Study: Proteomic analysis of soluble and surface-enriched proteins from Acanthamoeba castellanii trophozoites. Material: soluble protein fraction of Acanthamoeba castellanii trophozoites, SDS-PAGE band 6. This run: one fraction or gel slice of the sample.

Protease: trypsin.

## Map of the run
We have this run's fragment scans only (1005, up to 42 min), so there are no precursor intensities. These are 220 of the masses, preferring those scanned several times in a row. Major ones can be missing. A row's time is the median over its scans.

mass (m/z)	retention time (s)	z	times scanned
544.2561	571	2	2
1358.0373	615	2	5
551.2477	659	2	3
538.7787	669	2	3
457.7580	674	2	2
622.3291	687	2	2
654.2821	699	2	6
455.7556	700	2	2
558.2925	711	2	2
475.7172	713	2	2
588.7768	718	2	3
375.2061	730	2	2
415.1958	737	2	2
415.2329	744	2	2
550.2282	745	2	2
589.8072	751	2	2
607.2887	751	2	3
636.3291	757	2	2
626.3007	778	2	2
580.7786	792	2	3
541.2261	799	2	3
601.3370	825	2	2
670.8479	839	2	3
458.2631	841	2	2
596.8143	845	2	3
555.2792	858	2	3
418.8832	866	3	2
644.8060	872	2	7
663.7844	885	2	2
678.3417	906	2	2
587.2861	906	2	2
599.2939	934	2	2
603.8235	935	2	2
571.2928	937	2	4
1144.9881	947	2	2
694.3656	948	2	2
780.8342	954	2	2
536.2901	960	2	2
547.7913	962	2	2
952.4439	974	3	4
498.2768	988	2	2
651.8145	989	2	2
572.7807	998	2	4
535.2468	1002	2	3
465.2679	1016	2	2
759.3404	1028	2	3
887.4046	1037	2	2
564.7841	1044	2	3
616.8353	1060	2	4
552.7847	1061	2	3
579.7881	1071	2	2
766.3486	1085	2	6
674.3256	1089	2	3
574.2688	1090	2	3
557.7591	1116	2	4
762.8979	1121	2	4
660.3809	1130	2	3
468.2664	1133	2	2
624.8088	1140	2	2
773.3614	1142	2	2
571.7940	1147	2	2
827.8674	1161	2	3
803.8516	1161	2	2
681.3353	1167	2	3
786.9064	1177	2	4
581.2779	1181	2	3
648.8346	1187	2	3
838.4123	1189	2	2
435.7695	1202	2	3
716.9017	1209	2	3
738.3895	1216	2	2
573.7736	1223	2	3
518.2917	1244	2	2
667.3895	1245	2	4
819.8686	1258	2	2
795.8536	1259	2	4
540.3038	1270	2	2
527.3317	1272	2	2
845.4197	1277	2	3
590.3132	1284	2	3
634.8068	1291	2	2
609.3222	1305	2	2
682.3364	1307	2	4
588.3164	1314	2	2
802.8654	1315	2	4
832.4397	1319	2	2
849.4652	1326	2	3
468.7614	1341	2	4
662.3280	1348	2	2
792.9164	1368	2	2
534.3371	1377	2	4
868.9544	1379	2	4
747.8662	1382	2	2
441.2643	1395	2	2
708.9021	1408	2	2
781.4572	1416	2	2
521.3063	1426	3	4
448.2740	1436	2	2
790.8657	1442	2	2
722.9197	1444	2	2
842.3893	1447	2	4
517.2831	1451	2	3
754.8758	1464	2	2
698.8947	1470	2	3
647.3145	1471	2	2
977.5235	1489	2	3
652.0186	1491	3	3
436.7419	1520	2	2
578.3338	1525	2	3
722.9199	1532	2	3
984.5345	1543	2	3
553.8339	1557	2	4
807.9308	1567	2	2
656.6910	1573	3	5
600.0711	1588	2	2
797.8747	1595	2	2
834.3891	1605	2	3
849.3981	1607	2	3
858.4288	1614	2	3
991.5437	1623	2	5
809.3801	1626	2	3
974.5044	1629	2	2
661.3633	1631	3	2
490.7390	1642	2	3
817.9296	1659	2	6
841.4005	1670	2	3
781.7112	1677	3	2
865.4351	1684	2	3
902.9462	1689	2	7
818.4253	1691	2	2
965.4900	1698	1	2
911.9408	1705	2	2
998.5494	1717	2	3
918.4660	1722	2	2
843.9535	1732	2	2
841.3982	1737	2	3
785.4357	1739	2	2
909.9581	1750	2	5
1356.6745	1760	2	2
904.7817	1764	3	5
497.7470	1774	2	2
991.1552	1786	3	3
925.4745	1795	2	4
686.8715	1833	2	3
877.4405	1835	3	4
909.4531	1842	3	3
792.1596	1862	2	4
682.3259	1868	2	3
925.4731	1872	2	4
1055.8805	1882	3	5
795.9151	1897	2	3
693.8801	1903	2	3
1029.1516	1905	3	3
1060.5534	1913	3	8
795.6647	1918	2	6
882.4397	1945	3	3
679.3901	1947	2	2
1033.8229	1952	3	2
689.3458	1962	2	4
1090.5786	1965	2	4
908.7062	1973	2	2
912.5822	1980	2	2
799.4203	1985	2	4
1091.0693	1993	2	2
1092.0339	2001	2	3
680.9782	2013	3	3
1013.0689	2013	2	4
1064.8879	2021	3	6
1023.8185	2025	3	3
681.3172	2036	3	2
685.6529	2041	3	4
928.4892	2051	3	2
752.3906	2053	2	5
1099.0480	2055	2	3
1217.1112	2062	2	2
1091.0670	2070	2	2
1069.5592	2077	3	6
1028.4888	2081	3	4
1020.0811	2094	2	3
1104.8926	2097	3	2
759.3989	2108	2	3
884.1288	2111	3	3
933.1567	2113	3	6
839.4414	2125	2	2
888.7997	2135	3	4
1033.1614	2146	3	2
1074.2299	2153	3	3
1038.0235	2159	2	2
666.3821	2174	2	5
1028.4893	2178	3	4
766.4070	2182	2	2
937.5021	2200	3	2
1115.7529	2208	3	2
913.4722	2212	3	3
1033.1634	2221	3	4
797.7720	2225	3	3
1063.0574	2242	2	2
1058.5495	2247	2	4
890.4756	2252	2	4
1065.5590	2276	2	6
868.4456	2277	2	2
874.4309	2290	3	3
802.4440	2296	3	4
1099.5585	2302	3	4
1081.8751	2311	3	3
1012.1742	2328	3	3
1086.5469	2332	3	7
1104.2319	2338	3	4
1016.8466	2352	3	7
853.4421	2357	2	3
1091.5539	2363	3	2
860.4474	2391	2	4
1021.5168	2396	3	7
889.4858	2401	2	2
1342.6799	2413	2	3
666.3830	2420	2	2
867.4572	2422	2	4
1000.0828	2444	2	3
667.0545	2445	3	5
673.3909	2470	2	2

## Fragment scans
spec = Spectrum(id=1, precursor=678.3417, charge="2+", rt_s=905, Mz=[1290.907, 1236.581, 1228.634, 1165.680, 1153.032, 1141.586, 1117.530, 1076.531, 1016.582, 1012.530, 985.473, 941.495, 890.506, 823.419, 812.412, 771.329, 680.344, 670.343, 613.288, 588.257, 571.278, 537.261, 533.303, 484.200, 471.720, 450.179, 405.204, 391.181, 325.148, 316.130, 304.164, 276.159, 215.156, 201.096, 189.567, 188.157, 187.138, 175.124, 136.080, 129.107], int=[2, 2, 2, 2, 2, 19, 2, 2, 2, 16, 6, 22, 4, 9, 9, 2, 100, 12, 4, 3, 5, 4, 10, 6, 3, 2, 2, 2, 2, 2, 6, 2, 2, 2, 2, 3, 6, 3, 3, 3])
Best hit: TIEAEAAHGTVTR
Match confidence: 99%
Also possible: none
Labelled peaks:
- 175.124: y1
- 187.138: a2
- 276.159: y2
- 533.303: y5
- 571.278: y11^2
- 670.343: y6
- 812.412: y8
- 823.419: b8
- 941.495: y9
- 1012.530: y10
- 1141.586: y11

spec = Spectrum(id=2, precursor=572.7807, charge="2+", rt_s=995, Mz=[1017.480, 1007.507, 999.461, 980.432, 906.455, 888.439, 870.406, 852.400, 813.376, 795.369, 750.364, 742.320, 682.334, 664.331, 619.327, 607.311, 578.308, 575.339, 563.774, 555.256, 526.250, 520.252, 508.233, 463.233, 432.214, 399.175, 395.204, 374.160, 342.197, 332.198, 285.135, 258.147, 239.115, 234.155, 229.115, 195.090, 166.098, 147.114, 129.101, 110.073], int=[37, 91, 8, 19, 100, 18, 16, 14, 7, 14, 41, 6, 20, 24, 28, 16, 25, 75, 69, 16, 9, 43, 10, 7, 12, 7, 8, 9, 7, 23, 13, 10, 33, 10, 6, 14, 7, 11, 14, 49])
Best hit: HTGVMVGMGQK
Match confidence: 99%
Also possible: none
Labelled peaks:
- 110.073: imm(H)
- 129.101: y1-H2O
- 147.114: y1
- 239.115: b2
- 258.147: y2-NH3
- 332.198: y3
- 395.204: b4
- 463.233: y4
- 508.233: b5-H2O
- 520.252: y5
- 526.250: b5
- 563.774: p-H2O^2
- 607.311: b6-H2O
- 619.327: y6
- 664.331: b7-H2O
- 682.334: b7
- 750.364: y7
- 795.369: b8-H2O
- 813.376: b8
- 852.400: b9-H2O
- 870.406: b9
- 906.455: y9
- 980.432: b10-H2O
- 1007.507: y10

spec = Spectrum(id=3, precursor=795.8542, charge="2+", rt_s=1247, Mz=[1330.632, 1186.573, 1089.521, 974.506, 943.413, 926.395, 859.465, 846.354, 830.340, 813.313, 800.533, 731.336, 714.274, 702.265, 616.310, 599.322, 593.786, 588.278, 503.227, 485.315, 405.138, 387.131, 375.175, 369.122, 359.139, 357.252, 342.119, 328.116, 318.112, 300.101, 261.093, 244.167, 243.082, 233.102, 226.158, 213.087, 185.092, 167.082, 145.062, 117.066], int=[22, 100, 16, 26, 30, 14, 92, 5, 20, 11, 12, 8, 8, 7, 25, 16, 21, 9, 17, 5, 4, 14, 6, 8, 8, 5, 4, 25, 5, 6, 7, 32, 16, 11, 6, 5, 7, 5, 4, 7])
Best hit: EMGSPDDPYNQIPK
Match confidence: 99%
Also possible: none
Labelled peaks:
- 117.066: int GS-CO
- 145.062: int GS
- 167.082: int SP-H2O
- 185.092: int SP
- 213.087: int PD
- 226.158: y2-H2O
- 233.102: a2
- 243.082: b2-H2O
- 244.167: y2
- 261.093: b2
- 300.101: b3-H2O
- 318.112: b3
- 328.116: int PDD
- 357.252: y3
- 387.131: b4-H2O
- 405.138: b4
- 485.315: y4
- 503.227: int PYNQ
- 593.786: y10^2
- 616.310: int PYNQI
- 702.265: int PDDPYN
- 731.336: y13^2
- 859.465: y7
- 974.506: y8
- 1089.521: y9
- 1186.573: y10
- 1330.632: y12

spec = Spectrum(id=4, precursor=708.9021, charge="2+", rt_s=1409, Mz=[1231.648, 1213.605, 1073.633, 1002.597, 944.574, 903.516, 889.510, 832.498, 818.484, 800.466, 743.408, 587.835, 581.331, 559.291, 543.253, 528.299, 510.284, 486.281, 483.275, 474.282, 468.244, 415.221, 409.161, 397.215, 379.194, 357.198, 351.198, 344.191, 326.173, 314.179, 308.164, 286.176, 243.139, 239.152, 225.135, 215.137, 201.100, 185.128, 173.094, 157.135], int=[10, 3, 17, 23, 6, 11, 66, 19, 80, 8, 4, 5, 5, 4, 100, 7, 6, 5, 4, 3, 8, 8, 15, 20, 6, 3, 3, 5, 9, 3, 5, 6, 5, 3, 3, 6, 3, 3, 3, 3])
Best hit: ELTALAPSTMK(me)IK
Match confidence: 30%
Also possible: none
Labelled peaks:
- 157.135: int AL-CO
- 173.094: int TA
- 185.128: int AL
- 215.137: a2
- 243.139: b2
- 286.176: int LTA
- 326.173: b3-H2O
- 344.191: b3
- 397.215: b4-H2O
- 415.221: b4
- 510.284: b5-H2O
- 528.299: b5
- 559.291: int PSTMK(me)
- 581.331: b6-H2O
- 587.835: y11^2
- 800.466: y7-H2O
- 818.484: y7
- 889.510: y8
- 1002.597: y9
- 1073.633: y10

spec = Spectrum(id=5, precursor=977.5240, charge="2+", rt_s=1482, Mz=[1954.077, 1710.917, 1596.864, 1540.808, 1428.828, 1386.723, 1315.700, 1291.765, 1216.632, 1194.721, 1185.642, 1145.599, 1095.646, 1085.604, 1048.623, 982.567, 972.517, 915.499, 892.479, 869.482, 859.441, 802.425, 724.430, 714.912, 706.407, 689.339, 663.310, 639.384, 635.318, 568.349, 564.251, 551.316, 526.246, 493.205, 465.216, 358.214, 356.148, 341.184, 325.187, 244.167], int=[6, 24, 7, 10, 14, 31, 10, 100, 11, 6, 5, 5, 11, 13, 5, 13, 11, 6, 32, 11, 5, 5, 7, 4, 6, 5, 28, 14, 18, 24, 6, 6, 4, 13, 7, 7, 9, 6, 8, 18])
Best hit: VAPEEHPVLLTEAPLNPK
Match confidence: 99%
Also possible: none
Labelled peaks:
- 244.167: y2
- 325.187: int PLN
- 341.184: y3-NH3
- 356.148: int PEE
- 358.214: y3
- 493.205: int PEEH
- 526.246: b5
- 551.316: y5-NH3
- 568.349: y5
- 635.318: a6
- 639.384: y6
- 663.310: b6
- 706.407: y13-NH3^2
- 714.912: y13^2
- 859.441: b8
- 869.482: y8
- 892.479: y16^2
- 972.517: b9
- 982.567: y9
- 1085.604: b10
- 1095.646: y10
- 1194.721: y11
- 1291.765: y12
- 1315.700: b12
- 1386.723: b13
- 1428.828: y13
- 1540.808: y14-NH3
- 1596.864: b15
- 1710.917: b16
- 1954.077: p

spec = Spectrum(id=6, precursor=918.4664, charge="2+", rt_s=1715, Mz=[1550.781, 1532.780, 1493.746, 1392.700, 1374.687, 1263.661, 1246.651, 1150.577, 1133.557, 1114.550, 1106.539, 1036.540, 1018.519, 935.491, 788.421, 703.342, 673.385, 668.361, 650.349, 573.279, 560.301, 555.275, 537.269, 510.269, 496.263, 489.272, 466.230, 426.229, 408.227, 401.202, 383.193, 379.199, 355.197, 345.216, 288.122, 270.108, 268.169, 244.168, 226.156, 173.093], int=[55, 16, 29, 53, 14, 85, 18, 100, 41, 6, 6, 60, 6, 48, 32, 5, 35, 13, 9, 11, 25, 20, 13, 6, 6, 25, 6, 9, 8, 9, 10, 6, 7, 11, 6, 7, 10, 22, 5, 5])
Best hit: ATLGTELNTFDLAGSTPK
Match confidence: 99%
Also possible: none
Labelled peaks:
- 173.093: b2
- 226.156: y2-H2O
- 244.168: y2
- 268.169: b3-H2O
- 270.108: int GTE-H2O
- 288.122: int GTE
- 345.216: y3
- 401.202: int LGTE
- 426.229: b5-H2O
- 489.272: y5
- 510.269: y10-NH3^2
- 555.275: b6-H2O
- 560.301: y6
- 573.279: b6
- 668.361: b7-H2O
- 673.385: y7
- 788.421: y8
- 935.491: y9
- 1018.519: y10-H2O
- 1036.540: y10
- 1133.557: y11-NH3
- 1150.577: y11
- 1246.651: y12-NH3
- 1263.661: y12
- 1374.687: y13-H2O
- 1392.700: y13
- 1493.746: y14
- 1532.780: y15-H2O
- 1550.781: y15

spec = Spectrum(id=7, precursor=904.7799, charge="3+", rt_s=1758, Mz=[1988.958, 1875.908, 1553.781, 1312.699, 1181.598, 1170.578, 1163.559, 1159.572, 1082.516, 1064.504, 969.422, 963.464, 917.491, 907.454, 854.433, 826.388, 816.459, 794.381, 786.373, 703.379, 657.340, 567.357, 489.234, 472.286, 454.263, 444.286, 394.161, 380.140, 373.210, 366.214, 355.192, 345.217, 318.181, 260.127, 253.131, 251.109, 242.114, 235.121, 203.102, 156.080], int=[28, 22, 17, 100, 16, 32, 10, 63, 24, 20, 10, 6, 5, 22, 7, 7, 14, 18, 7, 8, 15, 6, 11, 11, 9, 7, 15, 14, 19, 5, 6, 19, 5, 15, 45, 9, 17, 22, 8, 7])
Best hit: TTGIVLDSGDGVTHTVPIYEGYALPH
Match confidence: 90%
Also possible: none
Labelled peaks:
- 156.080: y1
- 203.102: b2
- 235.121: y2-H2O
- 242.114: b3-H2O
- 253.131: y2
- 260.127: b3
- 345.217: a4
- 355.192: b4-H2O
- 366.214: y3
- 373.210: b4
- 444.286: a5
- 454.263: b5-H2O
- 472.286: b5
- 567.357: b6-H2O
- 657.340: y6
- 786.373: y7
- 963.464: y18^2
- 1064.504: y20^2
- 1159.572: y10
- 1170.578: y22^2
- 1553.781: b16

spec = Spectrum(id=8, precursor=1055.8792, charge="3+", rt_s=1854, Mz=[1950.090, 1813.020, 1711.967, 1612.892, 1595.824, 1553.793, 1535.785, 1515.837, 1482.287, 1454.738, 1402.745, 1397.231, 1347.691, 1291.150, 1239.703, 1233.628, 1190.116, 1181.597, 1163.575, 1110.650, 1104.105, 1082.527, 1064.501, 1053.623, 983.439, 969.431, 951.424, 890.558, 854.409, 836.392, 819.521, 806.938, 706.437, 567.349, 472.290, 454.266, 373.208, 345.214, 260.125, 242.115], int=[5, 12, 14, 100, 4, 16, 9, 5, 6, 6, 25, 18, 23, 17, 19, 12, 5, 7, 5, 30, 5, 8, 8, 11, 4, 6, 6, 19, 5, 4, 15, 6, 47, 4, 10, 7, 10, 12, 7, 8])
Compared with scan 7, this peptide measures about 453.30 Da heavier. Recurring here: that scan's b3, b4, b5 and b16. Shifted by that mass, divided by the ion's charge: that scan's y2 to 706.437 (y6 here), y3 to 819.521 (y7 here), y6 to 1110.650 (y10 here), y10 to 1612.892 (y14 here), y18^2 to 1190.116 (y22^2 here).
Best hit: TTGIVLDSGDGVTHTVPIYEGYALPHAILR
Match confidence: 99%
Also possible: none
Labelled peaks:
- 242.115: b3-H2O
- 260.125: b3
- 345.214: y6-NH3^2
- 373.208: b4
- 454.266: b5-H2O
- 472.290: b5
- 567.349: b6-H2O
- 706.437: y6
- 806.938: y14^2
- 819.521: y7
- 890.558: y8
- 1053.623: y9
- 1104.105: y20^2
- 1110.650: y10
- 1181.597: y22-NH3^2
- 1190.116: y22^2
- 1233.628: y23^2
- 1239.703: y11
- 1291.150: y24^2
- 1347.691: b26^2
- 1397.231: y26^2
- 1402.745: y12
- 1454.738: b15
- 1482.287: y28^2
- 1515.837: y13
- 1535.785: b16-H2O
- 1553.793: b16
- 1595.824: y14-NH3
- 1612.892: y14
- 1711.967: y15
- 1813.020: y16
- 1950.090: y17

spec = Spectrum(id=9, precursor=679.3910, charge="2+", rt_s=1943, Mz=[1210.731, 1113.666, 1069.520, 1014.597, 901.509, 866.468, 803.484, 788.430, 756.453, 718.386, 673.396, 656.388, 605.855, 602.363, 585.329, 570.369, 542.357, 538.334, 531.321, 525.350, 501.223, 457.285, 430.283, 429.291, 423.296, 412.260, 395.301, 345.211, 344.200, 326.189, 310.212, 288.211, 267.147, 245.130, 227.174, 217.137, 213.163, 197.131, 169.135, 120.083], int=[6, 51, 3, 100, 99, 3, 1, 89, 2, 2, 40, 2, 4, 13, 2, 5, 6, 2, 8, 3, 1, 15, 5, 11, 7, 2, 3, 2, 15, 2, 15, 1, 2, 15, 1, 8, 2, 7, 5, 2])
Best hit: FPVLIDAATAAVR(me)
Match confidence: 85%
Also possible: none
Labelled peaks:
- 120.083: imm(F)
- 169.135: int PV-CO
- 197.131: int PV
- 213.163: int VL
- 217.137: a2
- 227.174: int LI
- 245.130: b2
- 288.211: y2
- 310.212: int PVL
- 326.189: b3-H2O
- 344.200: b3
- 423.296: int PVLI
- 429.291: a4
- 430.283: y4
- 457.285: b4
- 531.321: y5
- 538.334: int PVLID
- 570.369: b5
- 585.329: y6-NH3
- 602.363: y6
- 605.855: y12^2
- 656.388: y7-NH3
- 673.396: y7
- 756.453: b7
- 788.430: y8
- 901.509: y9
- 1014.597: y10
- 1113.666: y11
- 1210.731: y12

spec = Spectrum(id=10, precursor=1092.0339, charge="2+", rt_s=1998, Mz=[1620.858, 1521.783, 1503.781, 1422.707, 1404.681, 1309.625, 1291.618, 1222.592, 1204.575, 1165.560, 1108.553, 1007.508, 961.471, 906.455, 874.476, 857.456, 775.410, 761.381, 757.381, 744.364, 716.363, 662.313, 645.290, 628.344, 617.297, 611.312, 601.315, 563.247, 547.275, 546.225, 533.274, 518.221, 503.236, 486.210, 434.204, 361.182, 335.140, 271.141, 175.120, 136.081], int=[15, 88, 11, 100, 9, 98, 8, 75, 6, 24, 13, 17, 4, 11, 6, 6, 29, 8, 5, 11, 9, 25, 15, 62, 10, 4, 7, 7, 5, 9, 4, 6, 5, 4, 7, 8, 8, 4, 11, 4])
Best hit: DLYGNVVLSGGTTMFPGIADR
Match confidence: 99%
Also possible: none
Labelled peaks:
- 175.120: y1
- 271.141: int GNV
- 335.140: int YGN
- 361.182: y3
- 434.204: int YGNV
- 546.225: b5-NH3
- 563.247: b5
- 611.312: y6-NH3
- 628.344: y6
- 645.290: b6-NH3
- 662.313: b6
- 744.364: b7-NH3
- 761.381: b7
- 775.410: y7
- 857.456: b8-NH3
- 874.476: b8
- 906.455: y8
- 1007.508: y9
- 1108.553: y10
- 1165.560: y11
- 1204.575: y12-H2O
- 1222.592: y12
- 1291.618: y13-H2O
- 1309.625: y13
- 1404.681: y14-H2O
- 1422.707: y14
- 1503.781: y15-H2O
- 1521.783: y15
- 1620.858: y16

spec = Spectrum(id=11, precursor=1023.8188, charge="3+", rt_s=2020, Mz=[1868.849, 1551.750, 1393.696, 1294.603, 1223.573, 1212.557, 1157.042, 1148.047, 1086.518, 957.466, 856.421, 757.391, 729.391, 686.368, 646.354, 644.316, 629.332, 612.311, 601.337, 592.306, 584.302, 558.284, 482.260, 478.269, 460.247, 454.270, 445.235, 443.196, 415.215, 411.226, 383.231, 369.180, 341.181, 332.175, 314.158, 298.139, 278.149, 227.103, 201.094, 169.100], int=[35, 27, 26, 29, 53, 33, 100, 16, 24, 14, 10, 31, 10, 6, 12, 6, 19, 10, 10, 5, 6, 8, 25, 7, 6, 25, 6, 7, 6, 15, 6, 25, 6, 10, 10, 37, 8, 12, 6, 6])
Best hit: APEALFQPSFLGMESAGIHETTYNSIMK
Match confidence: 99%
Also possible: none
Labelled peaks:
- 169.100: b2
- 227.103: int PE
- 278.149: y2
- 298.139: b3
- 341.181: a4
- 369.180: b4
- 411.226: int PEAL
- 454.270: a5
- 460.247: y4-H2O
- 478.269: y4
- 482.260: b5
- 558.284: int PEALF
- 592.306: y5
- 601.337: a6
- 629.332: b6
- 729.391: a7
- 757.391: b7
- 856.421: y7
- 957.466: y8
- 1086.518: y9
- 1148.047: y21-H2O^2
- 1157.042: y21^2
- 1212.557: y22-NH3^2
- 1223.573: y10
- 1294.603: y23^2
- 1393.696: y12
- 1551.750: y14
- 1868.849: y17

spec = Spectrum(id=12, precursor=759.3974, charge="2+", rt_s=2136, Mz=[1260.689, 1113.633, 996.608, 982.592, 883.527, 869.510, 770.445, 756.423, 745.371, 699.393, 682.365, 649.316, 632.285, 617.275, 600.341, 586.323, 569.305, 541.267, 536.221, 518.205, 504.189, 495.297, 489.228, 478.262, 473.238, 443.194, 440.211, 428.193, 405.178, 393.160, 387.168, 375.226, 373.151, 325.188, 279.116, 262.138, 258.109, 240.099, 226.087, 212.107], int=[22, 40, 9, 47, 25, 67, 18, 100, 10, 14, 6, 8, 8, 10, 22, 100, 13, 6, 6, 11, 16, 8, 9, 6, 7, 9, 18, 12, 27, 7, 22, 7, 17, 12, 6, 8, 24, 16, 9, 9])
Best hit: E(me)NFMLIGLPNLDK
Match confidence: 90%
Also possible: none
Labelled peaks:
- 212.107: int PN
- 240.099: b2-H2O
- 258.109: b2
- 262.138: y2
- 279.116: int FM
- 325.188: int LPN
- 375.226: y3
- 387.168: b3-H2O
- 393.160: int NFM
- 405.178: b3
- 440.211: int PNLD
- 518.205: b4-H2O
- 536.221: b4
- 569.305: y5-NH3
- 586.323: y5
- 632.285: b5-NH3
- 649.316: b5
- 682.365: y6-NH3
- 699.393: y6
- 745.371: b6-NH3
- 756.423: y7
- 869.510: y8
- 982.592: y9
- 1113.633: y10
- 1260.689: y11

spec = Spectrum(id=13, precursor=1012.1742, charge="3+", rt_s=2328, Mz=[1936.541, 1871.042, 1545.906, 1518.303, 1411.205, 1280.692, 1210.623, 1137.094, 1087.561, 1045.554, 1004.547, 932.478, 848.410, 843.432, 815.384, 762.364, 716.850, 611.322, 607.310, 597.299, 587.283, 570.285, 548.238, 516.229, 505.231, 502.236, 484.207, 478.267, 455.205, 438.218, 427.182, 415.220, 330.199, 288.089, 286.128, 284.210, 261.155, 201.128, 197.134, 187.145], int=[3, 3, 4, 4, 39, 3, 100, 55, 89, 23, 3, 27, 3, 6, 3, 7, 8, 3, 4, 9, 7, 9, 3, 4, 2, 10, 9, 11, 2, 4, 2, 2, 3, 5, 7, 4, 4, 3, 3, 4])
Best hit: ITDDGLFVTVVNSIERDDIPVEEGFVR
Match confidence: 90%
Also possible: none
Labelled peaks:
- 187.145: a2
- 197.134: b2-H2O
- 261.155: int LF
- 427.182: b4-H2O
- 455.205: int PVEE
- 478.267: y4
- 484.207: b5-H2O
- 597.299: b6-H2O
- 607.310: y5
- 762.364: b7
- 843.432: b8-H2O
- 932.478: y8
- 1045.554: y9
- 1087.561: y19^2
- 1137.094: y20^2
- 1210.623: y21^2

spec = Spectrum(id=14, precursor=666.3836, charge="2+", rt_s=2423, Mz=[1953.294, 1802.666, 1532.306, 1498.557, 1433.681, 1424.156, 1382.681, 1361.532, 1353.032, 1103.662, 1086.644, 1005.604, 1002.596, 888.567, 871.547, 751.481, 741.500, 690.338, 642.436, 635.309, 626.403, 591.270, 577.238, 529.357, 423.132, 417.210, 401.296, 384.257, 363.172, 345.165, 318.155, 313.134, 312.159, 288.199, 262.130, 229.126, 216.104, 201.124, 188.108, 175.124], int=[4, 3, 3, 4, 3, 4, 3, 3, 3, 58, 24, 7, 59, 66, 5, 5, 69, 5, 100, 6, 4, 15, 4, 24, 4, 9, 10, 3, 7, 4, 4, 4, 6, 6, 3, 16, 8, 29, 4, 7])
Best hit: DITNFVLQLLR
Match confidence: 99%
Also possible: none
Labelled peaks:
- 175.124: y1
- 201.124: a2
- 229.126: b2
- 288.199: y2
- 312.159: b3-H2O
- 363.172: int TNF
- 384.257: y3-NH3
- 401.296: y3
- 529.357: y4
- 591.270: b5
- 642.436: y5
- 690.338: b6
- 741.500: y6
- 871.547: y7-NH3
- 888.567: y7
- 1002.596: y8
- 1086.644: y9-NH3
- 1103.662: y9

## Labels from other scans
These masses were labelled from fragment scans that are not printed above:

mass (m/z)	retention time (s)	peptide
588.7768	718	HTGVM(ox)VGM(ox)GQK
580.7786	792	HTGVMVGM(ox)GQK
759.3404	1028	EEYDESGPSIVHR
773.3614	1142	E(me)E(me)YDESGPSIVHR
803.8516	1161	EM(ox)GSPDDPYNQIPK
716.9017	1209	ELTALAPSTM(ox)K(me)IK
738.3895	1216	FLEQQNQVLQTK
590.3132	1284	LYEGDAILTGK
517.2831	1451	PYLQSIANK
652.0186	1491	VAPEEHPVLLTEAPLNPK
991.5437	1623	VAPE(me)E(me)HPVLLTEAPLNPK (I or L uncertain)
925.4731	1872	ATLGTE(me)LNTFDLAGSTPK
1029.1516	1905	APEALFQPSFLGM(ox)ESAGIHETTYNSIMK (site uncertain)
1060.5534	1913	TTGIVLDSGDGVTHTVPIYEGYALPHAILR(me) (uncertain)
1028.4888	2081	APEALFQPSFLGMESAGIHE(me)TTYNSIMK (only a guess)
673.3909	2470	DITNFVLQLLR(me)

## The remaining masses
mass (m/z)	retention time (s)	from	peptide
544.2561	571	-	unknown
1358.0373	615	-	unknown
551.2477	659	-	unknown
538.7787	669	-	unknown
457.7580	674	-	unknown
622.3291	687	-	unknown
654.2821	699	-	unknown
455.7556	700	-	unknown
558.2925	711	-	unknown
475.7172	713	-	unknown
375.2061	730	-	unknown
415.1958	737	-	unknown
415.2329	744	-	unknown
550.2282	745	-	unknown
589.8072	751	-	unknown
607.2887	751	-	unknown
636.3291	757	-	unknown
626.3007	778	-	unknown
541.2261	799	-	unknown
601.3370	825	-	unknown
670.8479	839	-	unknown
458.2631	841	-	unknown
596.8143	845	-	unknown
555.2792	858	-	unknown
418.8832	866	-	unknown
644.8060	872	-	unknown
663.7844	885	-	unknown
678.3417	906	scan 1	TIEAEAAHGTVTR
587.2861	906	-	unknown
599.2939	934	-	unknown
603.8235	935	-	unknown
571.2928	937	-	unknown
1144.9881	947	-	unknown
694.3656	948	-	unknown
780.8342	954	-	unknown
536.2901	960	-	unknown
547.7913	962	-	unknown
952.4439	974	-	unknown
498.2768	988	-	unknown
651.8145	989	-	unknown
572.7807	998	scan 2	HTGVMVGMGQK
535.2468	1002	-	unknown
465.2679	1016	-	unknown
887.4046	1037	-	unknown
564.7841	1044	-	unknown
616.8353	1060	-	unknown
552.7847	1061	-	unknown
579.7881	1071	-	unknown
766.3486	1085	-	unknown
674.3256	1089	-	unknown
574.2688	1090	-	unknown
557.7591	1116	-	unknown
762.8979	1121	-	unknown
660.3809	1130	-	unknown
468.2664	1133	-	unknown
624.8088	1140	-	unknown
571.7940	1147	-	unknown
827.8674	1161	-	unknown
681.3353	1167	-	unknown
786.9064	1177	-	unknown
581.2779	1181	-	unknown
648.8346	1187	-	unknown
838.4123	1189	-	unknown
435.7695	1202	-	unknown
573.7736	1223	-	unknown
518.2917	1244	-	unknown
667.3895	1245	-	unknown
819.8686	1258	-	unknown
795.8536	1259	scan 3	EMGSPDDPYNQIPK
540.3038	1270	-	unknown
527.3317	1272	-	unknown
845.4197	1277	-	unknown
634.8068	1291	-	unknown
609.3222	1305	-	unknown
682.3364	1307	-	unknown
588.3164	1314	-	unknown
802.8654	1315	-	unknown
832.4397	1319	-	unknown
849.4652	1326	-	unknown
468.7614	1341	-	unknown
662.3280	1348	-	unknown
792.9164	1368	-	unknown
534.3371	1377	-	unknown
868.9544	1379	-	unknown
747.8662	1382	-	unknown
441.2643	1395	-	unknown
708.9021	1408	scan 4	ELTALAPSTMK(me)IK (only a guess)
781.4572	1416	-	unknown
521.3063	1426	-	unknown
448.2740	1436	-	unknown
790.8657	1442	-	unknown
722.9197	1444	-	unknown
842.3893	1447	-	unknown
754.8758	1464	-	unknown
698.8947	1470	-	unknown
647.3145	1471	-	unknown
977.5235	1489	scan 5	VAPEEHPVLLTEAPLNPK
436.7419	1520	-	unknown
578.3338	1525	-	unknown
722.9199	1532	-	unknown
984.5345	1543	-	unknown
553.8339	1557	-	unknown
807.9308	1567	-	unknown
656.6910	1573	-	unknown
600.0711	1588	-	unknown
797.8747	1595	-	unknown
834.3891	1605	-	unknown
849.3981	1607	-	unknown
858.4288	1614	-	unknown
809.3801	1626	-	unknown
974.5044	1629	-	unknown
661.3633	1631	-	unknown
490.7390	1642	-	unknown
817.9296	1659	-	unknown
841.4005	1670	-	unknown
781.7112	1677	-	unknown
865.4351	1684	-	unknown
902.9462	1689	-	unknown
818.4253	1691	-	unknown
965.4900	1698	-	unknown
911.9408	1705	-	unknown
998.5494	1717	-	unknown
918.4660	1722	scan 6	ATLGTELNTFDLAGSTPK
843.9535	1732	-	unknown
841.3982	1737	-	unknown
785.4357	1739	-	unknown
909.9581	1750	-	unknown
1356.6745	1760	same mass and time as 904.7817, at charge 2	TTGIVLDSGDGVTHTVPIYEGYALPH
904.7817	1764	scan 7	TTGIVLDSGDGVTHTVPIYEGYALPH
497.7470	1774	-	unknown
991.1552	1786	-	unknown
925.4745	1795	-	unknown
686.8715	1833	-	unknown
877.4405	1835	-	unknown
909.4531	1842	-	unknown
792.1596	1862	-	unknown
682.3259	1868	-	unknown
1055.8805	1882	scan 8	TTGIVLDSGDGVTHTVPIYEGYALPHAILR
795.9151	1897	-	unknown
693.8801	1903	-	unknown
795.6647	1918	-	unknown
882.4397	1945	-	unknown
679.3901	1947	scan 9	FPVLIDAATAAVR(me)
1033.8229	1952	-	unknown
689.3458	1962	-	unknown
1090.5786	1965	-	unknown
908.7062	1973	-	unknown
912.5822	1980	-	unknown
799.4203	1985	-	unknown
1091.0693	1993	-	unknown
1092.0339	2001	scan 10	DLYGNVVLSGGTTMFPGIADR
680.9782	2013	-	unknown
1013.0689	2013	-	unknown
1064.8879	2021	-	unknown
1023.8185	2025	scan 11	APEALFQPSFLGMESAGIHETTYNSIMK
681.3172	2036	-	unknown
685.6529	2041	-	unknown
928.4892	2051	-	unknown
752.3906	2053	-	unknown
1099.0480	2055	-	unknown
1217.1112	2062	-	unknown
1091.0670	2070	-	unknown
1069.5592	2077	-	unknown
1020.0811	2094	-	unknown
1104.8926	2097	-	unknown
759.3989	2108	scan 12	E(me)NFMLIGLPNLDK
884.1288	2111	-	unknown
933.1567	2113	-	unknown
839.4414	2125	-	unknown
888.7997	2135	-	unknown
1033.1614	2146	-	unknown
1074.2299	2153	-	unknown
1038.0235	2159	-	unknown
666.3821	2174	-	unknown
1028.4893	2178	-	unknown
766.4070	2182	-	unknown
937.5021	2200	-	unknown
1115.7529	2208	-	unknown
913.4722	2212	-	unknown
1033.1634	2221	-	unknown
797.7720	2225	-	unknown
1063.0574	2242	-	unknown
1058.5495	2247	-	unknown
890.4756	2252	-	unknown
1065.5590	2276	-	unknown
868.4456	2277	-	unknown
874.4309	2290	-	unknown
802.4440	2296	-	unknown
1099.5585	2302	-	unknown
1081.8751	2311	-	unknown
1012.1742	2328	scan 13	ITDDGLFVTVVNSIERDDIPVEEGFVR
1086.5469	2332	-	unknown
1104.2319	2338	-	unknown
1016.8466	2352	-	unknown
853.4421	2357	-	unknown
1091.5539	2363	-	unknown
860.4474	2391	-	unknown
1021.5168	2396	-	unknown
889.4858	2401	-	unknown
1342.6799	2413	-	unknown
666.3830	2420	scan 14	DITNFVLQLLR
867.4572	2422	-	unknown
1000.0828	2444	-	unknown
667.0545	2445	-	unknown